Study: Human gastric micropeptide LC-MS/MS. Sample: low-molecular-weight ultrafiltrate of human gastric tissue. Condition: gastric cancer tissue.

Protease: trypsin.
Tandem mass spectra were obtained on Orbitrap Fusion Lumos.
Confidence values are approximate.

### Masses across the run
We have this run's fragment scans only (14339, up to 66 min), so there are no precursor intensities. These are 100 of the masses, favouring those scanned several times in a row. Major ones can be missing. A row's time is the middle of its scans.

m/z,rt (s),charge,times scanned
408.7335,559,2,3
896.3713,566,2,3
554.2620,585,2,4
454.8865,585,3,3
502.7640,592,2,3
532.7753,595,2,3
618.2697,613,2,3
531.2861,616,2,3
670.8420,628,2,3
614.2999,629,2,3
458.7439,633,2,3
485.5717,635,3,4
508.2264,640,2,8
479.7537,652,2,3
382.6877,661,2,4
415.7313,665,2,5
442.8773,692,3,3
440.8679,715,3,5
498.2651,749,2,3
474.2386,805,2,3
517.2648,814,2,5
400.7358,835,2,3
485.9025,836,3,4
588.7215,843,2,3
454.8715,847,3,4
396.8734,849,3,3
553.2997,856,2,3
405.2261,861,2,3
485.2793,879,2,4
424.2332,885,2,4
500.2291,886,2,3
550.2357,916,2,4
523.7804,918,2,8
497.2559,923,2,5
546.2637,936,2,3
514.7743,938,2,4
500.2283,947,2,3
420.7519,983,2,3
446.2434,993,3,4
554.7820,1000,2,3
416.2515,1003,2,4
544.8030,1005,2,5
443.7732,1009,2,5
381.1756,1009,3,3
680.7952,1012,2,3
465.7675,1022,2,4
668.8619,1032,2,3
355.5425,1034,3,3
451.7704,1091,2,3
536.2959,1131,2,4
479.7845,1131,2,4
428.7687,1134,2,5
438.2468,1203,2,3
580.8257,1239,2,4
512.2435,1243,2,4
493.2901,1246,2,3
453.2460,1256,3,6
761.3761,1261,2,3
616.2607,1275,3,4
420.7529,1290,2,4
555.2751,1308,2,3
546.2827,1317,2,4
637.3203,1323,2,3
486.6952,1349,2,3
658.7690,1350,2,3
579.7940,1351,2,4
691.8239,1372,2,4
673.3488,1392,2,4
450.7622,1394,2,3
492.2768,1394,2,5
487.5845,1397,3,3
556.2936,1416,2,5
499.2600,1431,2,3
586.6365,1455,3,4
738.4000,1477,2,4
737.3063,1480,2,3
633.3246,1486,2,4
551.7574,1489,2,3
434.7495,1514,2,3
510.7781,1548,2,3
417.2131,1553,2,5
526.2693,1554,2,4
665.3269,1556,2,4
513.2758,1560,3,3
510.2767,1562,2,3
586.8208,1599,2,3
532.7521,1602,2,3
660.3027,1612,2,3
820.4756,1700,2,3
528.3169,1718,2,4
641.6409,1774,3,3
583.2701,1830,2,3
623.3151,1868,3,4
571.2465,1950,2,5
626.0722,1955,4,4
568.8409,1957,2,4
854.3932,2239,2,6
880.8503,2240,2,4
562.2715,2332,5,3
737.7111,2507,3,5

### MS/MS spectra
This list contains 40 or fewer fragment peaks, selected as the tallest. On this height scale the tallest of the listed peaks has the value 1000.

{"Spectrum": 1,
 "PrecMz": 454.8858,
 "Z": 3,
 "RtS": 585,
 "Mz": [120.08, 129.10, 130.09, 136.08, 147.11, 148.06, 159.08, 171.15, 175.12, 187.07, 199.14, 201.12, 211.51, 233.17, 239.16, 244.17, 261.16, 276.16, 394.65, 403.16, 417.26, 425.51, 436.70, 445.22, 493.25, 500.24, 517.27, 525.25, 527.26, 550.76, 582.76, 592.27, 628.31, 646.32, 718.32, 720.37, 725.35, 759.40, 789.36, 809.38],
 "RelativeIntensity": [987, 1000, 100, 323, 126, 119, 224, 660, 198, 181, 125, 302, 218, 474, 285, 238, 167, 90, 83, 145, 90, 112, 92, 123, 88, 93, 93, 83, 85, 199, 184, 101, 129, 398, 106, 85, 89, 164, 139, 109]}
Call: VVDLM[Oxidation]AHM[Oxidation]ASKE (98%)
Protein: Glyceraldehyde-3-phosphate dehydrogenase (GAPDH, P04406)
Fragment assignments: 148.06 [y(1)]; 171.15 [a(2)]; 199.14 [b(2)]; 276.16 [y(2)]; 493.25 [y(9)-CH4SO++]; 525.25 [y(9)++]; 550.76 [y(10)-CH4SO++]; 582.76 [y(10)++]; 718.32 [y(6)]; 789.36 [y(7)]

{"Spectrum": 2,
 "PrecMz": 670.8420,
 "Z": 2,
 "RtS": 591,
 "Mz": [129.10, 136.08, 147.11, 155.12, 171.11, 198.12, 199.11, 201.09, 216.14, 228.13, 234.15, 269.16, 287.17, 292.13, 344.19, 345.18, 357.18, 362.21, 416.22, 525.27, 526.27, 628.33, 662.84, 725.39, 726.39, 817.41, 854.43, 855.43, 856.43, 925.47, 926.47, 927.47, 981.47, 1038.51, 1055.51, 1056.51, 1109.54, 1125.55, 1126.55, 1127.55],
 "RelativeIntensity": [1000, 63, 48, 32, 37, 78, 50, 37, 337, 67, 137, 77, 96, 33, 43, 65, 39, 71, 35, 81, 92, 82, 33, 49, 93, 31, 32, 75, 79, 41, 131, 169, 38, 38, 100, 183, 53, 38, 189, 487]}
Call: SKAEAESLYQSK (99%)
Protein: Keratin, type II cytoskeletal 1 (KRT1, P04264) (or a close relative), a common contaminant
Fragment assignments: 129.10 [y(1)-H2O]; 136.08 [imm. Y]; 147.11 [y(1)]; 198.12 [b(2)-H2O]; 199.11 [b(2)-NH3]; 216.14 [b(2)]; 234.15 [y(2)]; 269.16 [b(3)-H2O]; 287.17 [b(3)]; 344.19 [y(3)-H2O]; 345.18 [y(3)-NH3]; 362.21 [y(3)]; 416.22 [b(4)]; 525.27 [y(4)]; 725.39 [y(6)]; 854.43 [y(7)]; 925.47 [y(8)]; 1125.55 [y(10)]

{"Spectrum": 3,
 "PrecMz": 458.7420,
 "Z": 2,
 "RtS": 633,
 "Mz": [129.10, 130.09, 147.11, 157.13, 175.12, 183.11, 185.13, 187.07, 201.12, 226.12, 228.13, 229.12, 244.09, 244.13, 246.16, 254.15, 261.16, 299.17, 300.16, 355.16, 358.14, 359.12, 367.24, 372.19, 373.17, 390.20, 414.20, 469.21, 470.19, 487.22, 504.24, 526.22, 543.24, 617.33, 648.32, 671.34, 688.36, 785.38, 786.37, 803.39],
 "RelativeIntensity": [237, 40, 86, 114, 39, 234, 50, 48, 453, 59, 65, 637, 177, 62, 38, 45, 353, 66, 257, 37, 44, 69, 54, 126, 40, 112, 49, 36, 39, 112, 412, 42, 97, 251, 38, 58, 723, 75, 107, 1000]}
Call: IDALNENK (99%)
Protein: Beta-lactoglobulin (LGB, P02754, Bos taurus), a common contaminant
Fragment assignments: 129.10 [y(1)-H2O]; 130.09 [y(1)-NH3]; 147.11 [y(1)]; 157.13 [int AL-CO]; 185.13 [int AL]; 187.07 [int DA]; 201.12 [a(2)]; 228.13 [int LN]; 229.12 [b(2)]; 244.09 [int NE]; 244.13 [y(2)-NH3]; 261.16 [y(2)]; 299.17 [int ALN]; 300.16 [b(3)]; 358.14 [int NEN]; 372.19 [y(3)-H2O]; 373.17 [y(3)-NH3]; 390.20 [y(3)]; 414.20 [int DALN]; 487.22 [y(4)-NH3]; 504.24 [y(4)]; 617.33 [y(5)]; 671.34 [y(6)-NH3]; 688.36 [y(6)]; 785.38 [y(7)-H2O]; 786.37 [y(7)-NH3]; 803.39 [y(7)]

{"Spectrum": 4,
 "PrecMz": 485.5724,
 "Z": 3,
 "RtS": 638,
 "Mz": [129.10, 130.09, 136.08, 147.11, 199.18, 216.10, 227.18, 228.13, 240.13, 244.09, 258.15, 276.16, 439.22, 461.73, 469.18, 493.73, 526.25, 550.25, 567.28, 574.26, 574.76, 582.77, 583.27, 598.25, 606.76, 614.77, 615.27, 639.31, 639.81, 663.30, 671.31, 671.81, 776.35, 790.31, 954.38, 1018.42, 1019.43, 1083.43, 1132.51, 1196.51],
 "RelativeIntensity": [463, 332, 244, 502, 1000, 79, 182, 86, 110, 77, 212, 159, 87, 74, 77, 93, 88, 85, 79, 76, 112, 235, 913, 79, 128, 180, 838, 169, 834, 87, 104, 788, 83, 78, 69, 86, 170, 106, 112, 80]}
Call: ILNEM[Oxidation]RDQYEK (99%)
Protein: Keratin, type I cytoskeletal 14 (KRT14, P02533) (or a close relative), a common contaminant
Fragment assignments: 129.10 [y(1)-H2O]; 130.09 [y(1)-NH3]; 136.08 [imm. Y]; 147.11 [y(1)]; 199.18 [a(2)]; 227.18 [b(2)]; 258.15 [y(2)-H2O]; 276.16 [y(2)]; 439.22 [y(3)]; 550.25 [y(4)-NH3]; 567.28 [y(4)]; 582.77 [y(9)-CH4SO++]; 614.77 [y(9)++]; 639.31 [y(10)-CH4SO++]; 671.31 [y(10)++]

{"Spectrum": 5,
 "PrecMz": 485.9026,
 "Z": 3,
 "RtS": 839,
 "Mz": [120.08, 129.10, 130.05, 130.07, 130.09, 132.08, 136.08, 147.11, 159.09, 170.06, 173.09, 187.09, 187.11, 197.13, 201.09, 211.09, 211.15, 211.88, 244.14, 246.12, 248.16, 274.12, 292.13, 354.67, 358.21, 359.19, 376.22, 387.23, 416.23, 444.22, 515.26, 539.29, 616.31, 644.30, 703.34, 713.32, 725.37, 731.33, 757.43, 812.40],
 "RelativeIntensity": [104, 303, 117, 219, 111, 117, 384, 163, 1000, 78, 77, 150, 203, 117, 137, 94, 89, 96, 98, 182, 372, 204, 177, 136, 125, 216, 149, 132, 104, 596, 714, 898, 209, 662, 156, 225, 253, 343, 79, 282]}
Call: SRAEAESWYQTK (99%)
Protein: Keratin, type II cytoskeletal 6A (KRT6A, P02538) (or a close relative), a common contaminant
Fragment assignments: 129.10 [y(1)-H2O]; 130.09 [y(1)-NH3]; 136.08 [imm. Y]; 147.11 [y(1)]; 159.09 [imm. W]; 173.09 [int AE-CO]; 201.09 [int AE]; 244.14 [b(2)]; 246.12 [int SW-CO]; 248.16 [y(2)]; 274.12 [int SW]; 292.13 [int YQ]; 354.67 [y(5)-NH3++]; 358.21 [y(3)-H2O]; 359.19 [y(3)-NH3]; 376.22 [y(3)]; 416.23 [a(4)]; 444.22 [b(4)]; 515.26 [b(5)]; 539.29 [y(4)]; 616.31 [a(6)]; 644.30 [b(6)]; 703.34 [a(7)]; 713.32 [b(7)-H2O]; 725.37 [y(5)]; 731.33 [b(7)]; 812.40 [y(6)]

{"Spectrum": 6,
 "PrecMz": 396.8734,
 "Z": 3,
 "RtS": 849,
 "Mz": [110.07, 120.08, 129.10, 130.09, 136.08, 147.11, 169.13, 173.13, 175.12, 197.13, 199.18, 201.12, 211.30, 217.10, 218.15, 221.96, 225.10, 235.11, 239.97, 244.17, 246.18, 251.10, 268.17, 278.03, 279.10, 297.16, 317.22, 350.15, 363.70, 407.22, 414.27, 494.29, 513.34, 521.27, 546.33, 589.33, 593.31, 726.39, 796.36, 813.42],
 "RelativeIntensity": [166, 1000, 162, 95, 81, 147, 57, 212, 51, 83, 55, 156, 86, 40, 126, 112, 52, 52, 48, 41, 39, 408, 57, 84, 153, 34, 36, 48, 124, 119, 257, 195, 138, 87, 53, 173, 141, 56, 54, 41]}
Call: FDLSHGSAQVK (99%)
Protein: Hemoglobin subunit alpha (HBA1, P69905) (or a close relative)
Fragment assignments: 110.07 [imm. H]; 120.08 [imm. F]; 129.10 [y(1)-H2O]; 130.09 [y(1)-NH3]; 147.11 [y(1)]; 173.13 [int LS-CO]; 201.12 [int LS]; 225.10 [int SH]; 235.11 [a(2)]; 246.18 [y(2)]; 363.70 [y(7)++]; 407.22 [y(8)++]; 521.27 [y(10)++]; 589.33 [y(6)]; 726.39 [y(7)]; 813.42 [y(8)]

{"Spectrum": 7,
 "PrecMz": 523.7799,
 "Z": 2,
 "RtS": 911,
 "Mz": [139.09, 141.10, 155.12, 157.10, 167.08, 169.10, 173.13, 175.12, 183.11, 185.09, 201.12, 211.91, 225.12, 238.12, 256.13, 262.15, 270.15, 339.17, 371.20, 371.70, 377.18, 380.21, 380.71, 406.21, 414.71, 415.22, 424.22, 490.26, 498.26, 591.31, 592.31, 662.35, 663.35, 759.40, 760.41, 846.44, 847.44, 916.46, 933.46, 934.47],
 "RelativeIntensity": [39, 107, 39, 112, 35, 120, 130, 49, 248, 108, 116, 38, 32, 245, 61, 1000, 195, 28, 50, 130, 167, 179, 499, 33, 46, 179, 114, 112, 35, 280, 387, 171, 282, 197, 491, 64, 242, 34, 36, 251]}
Call: LSSPATLN[Deamidated]SR (99%)
Protein: Trypsin (P00761, Sus scrofa), a common contaminant
Fragment assignments: 141.10 [int PA-CO]; 157.10 [int SP-CO]; 167.08 [int SP-H2O]; 169.10 [int PA]; 173.13 [a(2)]; 175.12 [y(1)]; 183.11 [b(2)-H2O]; 185.09 [int SP]; 201.12 [b(2)]; 238.12 [int SPA-H2O]; 256.13 [int SPA]; 262.15 [y(2)]; 270.15 [b(3)-H2O]; 371.20 [y(7)-H2O++]; 377.18 [y(3)]; 380.21 [y(7)++]; 414.71 [y(8)-H2O++]; 490.26 [y(4)]; 498.26 [int PATLN[Deamidated]]; 591.31 [y(5)]; 662.35 [y(6)]; 759.40 [y(7)]; 846.44 [y(8)]; 933.46 [y(9)]

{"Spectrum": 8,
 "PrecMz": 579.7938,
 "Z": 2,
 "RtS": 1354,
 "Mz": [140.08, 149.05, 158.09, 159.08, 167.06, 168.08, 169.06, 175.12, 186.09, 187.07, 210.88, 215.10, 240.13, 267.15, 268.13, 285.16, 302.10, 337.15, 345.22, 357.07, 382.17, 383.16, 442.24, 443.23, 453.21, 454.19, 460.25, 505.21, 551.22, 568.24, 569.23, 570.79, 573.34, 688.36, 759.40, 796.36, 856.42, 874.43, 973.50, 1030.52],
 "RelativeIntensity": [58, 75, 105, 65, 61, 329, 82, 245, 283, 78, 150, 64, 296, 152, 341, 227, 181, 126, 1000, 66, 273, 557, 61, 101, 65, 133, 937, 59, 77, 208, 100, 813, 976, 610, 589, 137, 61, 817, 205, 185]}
Call: QGVDADIN[Deamidated]GLR (99%)
Protein: Keratin, type I cytoskeletal 9 (KRT9, P35527) (or a close relative), a common contaminant
Fragment assignments: 158.09 [a(2)]; 159.08 [int DA-CO]; 168.08 [b(2)-H2O]; 169.06 [b(2)-NH3]; 175.12 [y(1)]; 186.09 [b(2)]; 187.07 [int DA]; 215.10 [int VD]; 267.15 [b(3)-H2O]; 268.13 [b(3)-NH3]; 285.16 [b(3)]; 302.10 [int DAD]; 345.22 [y(3)]; 382.17 [b(4)-H2O]; 383.16 [b(4)-NH3]; 442.24 [y(4)-H2O]; 443.23 [y(4)-NH3]; 453.21 [b(5)-H2O]; 454.19 [b(5)-NH3]; 460.25 [y(4)]; 568.24 [b(6)-H2O]; 570.79 [parent-H2O++]; 573.34 [y(5)]; 688.36 [y(6)]; 759.40 [y(7)]; 856.42 [y(8)-H2O]; 874.43 [y(8)]; 973.50 [y(9)]; 1030.52 [y(10)]

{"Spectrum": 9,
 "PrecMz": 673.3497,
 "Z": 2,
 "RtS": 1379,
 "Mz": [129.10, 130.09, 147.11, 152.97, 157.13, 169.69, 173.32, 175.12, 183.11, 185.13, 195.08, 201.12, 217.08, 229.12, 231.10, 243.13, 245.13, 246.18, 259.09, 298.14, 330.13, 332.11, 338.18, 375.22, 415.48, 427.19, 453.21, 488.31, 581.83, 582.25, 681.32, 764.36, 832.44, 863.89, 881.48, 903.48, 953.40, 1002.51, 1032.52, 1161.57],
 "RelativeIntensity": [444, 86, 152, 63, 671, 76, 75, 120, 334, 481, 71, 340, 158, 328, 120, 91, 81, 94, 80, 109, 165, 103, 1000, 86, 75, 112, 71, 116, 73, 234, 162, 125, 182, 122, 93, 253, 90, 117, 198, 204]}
Call: ALEEANTELEVK (99%)
Protein: Keratin, type I cytoskeletal 17 (KRT17, Q04695) (or a close relative), a common contaminant
Fragment assignments: 129.10 [y(1)-H2O]; 130.09 [y(1)-NH3]; 147.11 [y(1)]; 157.13 [a(2)]; 185.13 [b(2)]; 246.18 [y(2)]; 330.13 [int EEA]; 375.22 [y(3)]; 488.31 [y(4)]; 832.44 [y(7)]; 903.48 [y(8)]; 1032.52 [y(9)]; 1161.57 [y(10)]

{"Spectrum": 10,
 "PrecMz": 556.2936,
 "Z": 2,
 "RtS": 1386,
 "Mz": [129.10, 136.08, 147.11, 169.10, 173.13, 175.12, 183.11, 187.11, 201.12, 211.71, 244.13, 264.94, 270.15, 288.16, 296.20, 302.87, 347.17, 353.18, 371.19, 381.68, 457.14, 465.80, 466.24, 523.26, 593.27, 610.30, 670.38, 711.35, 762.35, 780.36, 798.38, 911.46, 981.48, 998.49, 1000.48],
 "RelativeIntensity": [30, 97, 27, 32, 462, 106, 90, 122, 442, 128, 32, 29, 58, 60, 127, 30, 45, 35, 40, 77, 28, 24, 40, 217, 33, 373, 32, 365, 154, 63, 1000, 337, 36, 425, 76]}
Call: ISISTSGGSFR (99%)
Protein: Keratin, type II cytoskeletal 5 (KRT5, P13647) (or a close relative), a common contaminant
Fragment assignments: 173.13 [a(2)]; 175.12 [y(1)]; 183.11 [b(2)-H2O]; 201.12 [b(2)]; 270.15 [int SIS-H2O]; 288.16 [int SIS]; 296.20 [b(3)-H2O]; 347.17 [y(7)-H2O++]; 466.24 [y(4)]; 523.26 [y(5)]; 593.27 [y(6)-NH3]; 610.30 [y(6)]; 711.35 [y(7)]; 798.38 [y(8)]; 911.46 [y(9)]; 981.48 [y(10)-NH3]; 998.49 [y(10)]

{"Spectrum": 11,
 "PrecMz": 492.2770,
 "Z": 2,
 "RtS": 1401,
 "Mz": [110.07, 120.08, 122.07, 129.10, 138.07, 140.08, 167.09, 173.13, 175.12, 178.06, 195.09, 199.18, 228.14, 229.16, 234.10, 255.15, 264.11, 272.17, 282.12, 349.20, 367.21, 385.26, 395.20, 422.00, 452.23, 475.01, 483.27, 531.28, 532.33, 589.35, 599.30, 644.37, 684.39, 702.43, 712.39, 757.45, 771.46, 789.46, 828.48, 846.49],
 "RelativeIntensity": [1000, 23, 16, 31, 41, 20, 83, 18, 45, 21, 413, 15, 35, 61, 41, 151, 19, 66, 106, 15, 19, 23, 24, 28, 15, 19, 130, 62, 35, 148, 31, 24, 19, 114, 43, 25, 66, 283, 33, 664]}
Call: HGSLGFLPR (99%)
Protein: Large ribosomal subunit protein uL3 (RPL3, P39023)
Fragment assignments: 110.07 [imm. H]; 120.08 [imm. F]; 167.09 [a(2)]; 175.12 [y(1)]; 195.09 [b(2)]; 255.15 [y(2)-NH3]; 264.11 [b(3)-H2O]; 272.17 [y(2)]; 282.12 [b(3)]; 367.21 [a(4)]; 385.26 [y(3)]; 395.20 [b(4)]; 452.23 [b(5)]; 483.27 [parent-H2O++]; 532.33 [y(4)]; 589.35 [y(5)]; 599.30 [b(6)]; 684.39 [a(7)]; 702.43 [y(6)]; 712.39 [b(7)]; 771.46 [y(7)-H2O]; 789.46 [y(7)]; 828.48 [y(8)-H2O]; 846.49 [y(8)]

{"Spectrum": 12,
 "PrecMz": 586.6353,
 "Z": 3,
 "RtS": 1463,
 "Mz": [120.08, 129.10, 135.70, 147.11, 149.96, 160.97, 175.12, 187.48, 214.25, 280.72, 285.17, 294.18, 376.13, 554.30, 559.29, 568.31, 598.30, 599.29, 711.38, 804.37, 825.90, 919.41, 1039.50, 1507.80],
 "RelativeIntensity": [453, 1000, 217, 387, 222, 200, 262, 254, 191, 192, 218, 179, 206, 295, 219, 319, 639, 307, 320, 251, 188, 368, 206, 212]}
Call: QRPSEIKDYSPYFK (99%)
Protein: Keratin, type I cytoskeletal 16 (KRT16, P08779) (or a close relative), a common contaminant
Fragment assignments: 120.08 [imm. F]; 129.10 [y(1)-H2O]; 147.11 [y(1)]; 285.17 [b(2)]; 294.18 [y(2)]; 554.30 [y(4)]; 559.29 [b(9)++]; 598.30 [b(5)]; 711.38 [b(6)]; 919.41 [y(7)]

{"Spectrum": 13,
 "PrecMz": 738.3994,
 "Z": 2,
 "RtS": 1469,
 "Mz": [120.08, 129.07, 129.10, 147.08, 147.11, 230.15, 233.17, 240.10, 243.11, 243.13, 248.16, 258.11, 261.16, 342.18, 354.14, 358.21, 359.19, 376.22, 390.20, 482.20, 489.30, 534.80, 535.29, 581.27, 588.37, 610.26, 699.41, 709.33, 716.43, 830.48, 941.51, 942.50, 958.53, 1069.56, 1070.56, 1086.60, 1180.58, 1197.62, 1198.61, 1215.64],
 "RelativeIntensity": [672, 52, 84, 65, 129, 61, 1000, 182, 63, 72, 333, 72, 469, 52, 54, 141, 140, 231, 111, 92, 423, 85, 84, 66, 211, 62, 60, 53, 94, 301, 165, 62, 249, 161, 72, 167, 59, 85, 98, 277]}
Call: FLEQQNQVLQTK (99%)
Protein: Keratin, type II cytoskeletal 2 epidermal (KRT2, P35908) (or a close relative), a common contaminant
Fragment assignments: 120.08 [imm. F]; 129.10 [y(1)-H2O]; 147.11 [y(1)]; 230.15 [y(2)-H2O]; 233.17 [a(2)]; 240.10 [int EQ-H2O]; 243.11 [int QN]; 243.13 [int LE]; 248.16 [y(2)]; 258.11 [int EQ]; 261.16 [b(2)]; 342.18 [int NQV]; 358.21 [y(3)-H2O]; 359.19 [y(3)-NH3]; 376.22 [y(3)]; 390.20 [b(3)]; 489.30 [y(4)]; 534.80 [y(9)-H2O++]; 535.29 [y(9)-NH3++]; 588.37 [y(5)]; 699.41 [y(6)-NH3]; 716.43 [y(6)]; 830.48 [y(7)]; 941.51 [y(8)-NH3]; 958.53 [y(8)]; 1069.56 [y(9)-NH3]; 1086.60 [y(9)]; 1197.62 [y(10)-H2O]; 1198.61 [y(10)-NH3]; 1215.64 [y(10)]

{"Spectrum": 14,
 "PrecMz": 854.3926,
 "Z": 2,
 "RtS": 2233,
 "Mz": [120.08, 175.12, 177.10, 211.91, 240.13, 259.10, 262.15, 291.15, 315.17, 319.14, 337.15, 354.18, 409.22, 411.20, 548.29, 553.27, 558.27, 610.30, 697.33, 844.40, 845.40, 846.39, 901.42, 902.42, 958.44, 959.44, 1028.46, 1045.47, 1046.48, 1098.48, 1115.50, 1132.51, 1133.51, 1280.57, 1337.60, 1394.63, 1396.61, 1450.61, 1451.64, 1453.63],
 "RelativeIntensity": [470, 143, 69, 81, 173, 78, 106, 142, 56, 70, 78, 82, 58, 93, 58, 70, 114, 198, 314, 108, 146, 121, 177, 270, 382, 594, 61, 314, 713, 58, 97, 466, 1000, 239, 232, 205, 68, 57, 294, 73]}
Call: GSLGGGFSSGGFSGGSFSR (99%)
Protein: Keratin, type I cytoskeletal 10 (KRT10, P13645) (or a close relative), a common contaminant
Fragment assignments: 120.08 [imm. F]; 175.12 [y(1)]; 240.13 [b(3)-H2O]; 262.15 [y(2)]; 315.17 [b(4)]; 319.14 [int GGGF]; 354.18 [b(5)-H2O]; 409.22 [y(3)]; 411.20 [b(6)-H2O]; 553.27 [y(5)]; 558.27 [b(7)-H2O]; 610.30 [y(6)]; 697.33 [y(7)]; 844.40 [y(8)]; 901.42 [y(9)]; 958.44 [y(10)]; 1045.47 [y(11)]; 1132.51 [y(12)]

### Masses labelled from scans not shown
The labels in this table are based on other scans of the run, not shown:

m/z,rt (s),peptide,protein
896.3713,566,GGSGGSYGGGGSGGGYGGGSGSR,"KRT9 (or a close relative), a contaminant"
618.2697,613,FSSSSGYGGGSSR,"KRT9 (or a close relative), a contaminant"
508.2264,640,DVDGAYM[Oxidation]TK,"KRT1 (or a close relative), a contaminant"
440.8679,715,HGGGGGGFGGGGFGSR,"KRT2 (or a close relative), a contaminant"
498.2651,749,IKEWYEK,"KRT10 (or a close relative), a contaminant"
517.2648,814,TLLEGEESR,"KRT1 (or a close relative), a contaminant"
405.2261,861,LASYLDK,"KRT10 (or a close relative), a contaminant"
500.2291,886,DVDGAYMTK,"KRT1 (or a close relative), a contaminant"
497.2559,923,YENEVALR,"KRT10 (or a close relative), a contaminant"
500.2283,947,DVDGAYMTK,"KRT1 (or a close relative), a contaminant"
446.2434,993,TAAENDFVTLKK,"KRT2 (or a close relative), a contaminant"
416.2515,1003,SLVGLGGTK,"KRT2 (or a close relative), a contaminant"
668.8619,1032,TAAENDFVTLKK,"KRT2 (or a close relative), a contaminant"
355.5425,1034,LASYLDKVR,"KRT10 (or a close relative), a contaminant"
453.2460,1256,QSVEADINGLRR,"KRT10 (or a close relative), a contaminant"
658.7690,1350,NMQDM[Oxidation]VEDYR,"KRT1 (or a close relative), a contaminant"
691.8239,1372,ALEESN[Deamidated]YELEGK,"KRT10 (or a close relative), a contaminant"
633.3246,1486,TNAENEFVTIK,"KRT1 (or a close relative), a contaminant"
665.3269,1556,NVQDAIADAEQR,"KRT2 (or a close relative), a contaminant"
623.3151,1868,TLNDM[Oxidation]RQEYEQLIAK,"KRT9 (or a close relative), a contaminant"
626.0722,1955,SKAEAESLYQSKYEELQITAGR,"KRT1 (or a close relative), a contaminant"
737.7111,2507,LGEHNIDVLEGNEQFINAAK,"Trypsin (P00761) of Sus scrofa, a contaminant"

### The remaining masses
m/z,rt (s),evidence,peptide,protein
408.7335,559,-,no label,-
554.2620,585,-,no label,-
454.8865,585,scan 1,VVDLM[Oxidation]AHM[Oxidation]ASKE,GAPDH
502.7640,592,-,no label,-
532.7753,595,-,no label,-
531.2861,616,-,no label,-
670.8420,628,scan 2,SKAEAESLYQSK,"KRT1 (or a close relative), a contaminant"
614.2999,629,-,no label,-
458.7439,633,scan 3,IDALNENK,"LGB of Bos taurus, a contaminant"
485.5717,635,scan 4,ILNEM[Oxidation]RDQYEK,"KRT14 (or a close relative), a contaminant"
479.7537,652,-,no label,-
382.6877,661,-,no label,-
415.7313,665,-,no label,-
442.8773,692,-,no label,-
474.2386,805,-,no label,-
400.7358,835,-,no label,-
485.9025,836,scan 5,SRAEAESWYQTK,"KRT6A (or a close relative), a contaminant"
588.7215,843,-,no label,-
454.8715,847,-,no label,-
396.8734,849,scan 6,FDLSHGSAQVK,HBA1 (or a close relative)
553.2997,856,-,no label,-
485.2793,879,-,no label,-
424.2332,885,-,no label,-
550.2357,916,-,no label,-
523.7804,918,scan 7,LSSPATLN[Deamidated]SR,"Trypsin (P00761) of Sus scrofa, a contaminant"
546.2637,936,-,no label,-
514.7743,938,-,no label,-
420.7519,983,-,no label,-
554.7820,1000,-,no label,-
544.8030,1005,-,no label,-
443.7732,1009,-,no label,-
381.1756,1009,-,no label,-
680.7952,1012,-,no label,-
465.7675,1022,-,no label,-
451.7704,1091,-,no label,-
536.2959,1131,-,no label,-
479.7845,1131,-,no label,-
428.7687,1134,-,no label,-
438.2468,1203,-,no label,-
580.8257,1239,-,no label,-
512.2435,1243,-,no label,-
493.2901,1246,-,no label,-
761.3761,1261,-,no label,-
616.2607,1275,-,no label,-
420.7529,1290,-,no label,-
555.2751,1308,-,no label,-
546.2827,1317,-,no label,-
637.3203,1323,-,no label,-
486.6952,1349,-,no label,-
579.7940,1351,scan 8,QGVDADIN[Deamidated]GLR,"KRT9 (or a close relative), a contaminant"
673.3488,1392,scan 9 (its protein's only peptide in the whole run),ALEEANTELEVK,"KRT17 (or a close relative), a contaminant (rests on one peptide)"
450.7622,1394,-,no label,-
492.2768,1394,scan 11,HGSLGFLPR,RPL3
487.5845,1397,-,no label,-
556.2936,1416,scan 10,ISISTSGGSFR,"KRT5 (or a close relative), a contaminant"
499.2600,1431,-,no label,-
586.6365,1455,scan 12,QRPSEIKDYSPYFK,"KRT16 (or a close relative), a contaminant"
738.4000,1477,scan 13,FLEQQNQVLQTK,"KRT2 (or a close relative), a contaminant"
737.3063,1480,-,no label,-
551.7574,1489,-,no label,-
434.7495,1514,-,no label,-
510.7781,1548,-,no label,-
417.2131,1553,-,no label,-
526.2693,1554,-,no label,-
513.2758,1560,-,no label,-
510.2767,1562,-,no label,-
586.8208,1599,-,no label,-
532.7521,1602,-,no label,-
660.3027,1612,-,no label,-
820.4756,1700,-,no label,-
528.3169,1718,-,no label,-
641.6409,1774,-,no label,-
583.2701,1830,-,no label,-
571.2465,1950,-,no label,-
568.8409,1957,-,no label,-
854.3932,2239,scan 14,GSLGGGFSSGGFSGGSFSR,"KRT10 (or a close relative), a contaminant"
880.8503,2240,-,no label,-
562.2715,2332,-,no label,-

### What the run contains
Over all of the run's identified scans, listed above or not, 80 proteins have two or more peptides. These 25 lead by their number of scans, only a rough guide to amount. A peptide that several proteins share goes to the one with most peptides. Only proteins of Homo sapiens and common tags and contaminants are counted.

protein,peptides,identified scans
"Keratin, type I cytoskeletal 10 (KRT10, P13645), a common contaminant",35,116
"Keratin, type II cytoskeletal 2 epidermal (KRT2, P35908), a common contaminant",46,111
"Keratin, type II cytoskeletal 1 (KRT1, P04264), a common contaminant",33,107
"Trypsin (P00761, Sus scrofa), a common contaminant",8,65
"Keratin, type I cytoskeletal 9 (KRT9, P35527), a common contaminant",18,51
"Keratin, type II cytoskeletal 5 (KRT5, P13647), a common contaminant",16,26
"Keratin, type I cytoskeletal 14 (KRT14, P02533), a common contaminant",16,22
"Desmoplakin (DSP, P15924)",19,19
"Hornerin (HRNR, Q86YZ3), a common contaminant",15,18
"Polyubiquitin-C (UBC, P0CG48) (or a close relative)",4,13
"Keratin, type II cytoskeletal 6A (KRT6A, P02538), a common contaminant",9,11
"Transgelin (TAGLN, Q01995)",8,10
"Keratin, type II cytoskeletal 1b (KRT77, Q7Z794), a common contaminant",8,10
"Actin, cytoplasmic 2 (ACTG1, P63261) (or a close relative)",7,9
"Junction plakoglobin (JUP, P14923)",6,9
"Keratin, type II cytoskeletal 78 (KRT78, Q8N1N4), a common contaminant",6,8
"Alpha-S2-casein (CSN1S2, P02663, Bos taurus), a common contaminant",6,8
"Caldesmon (CALD1, Q05682)",7,7
"Keratin, type I cytoskeletal 16 (KRT16, P08779), a common contaminant",5,7
"Beta-lactoglobulin (LGB, P02754, Bos taurus), a common contaminant",5,7
"Filaggrin-2 (FLG2, Q5D862), a common contaminant",6,6
"Albumin (ALB, P02768)",4,6
"SERPINE1 mRNA-binding protein 1 (SERBP1, Q8NC51)",5,5
"LIM and SH3 domain protein 1 (LASP1, Q14847)",5,5
"Calponin-1 (CNN1, P51911)",4,5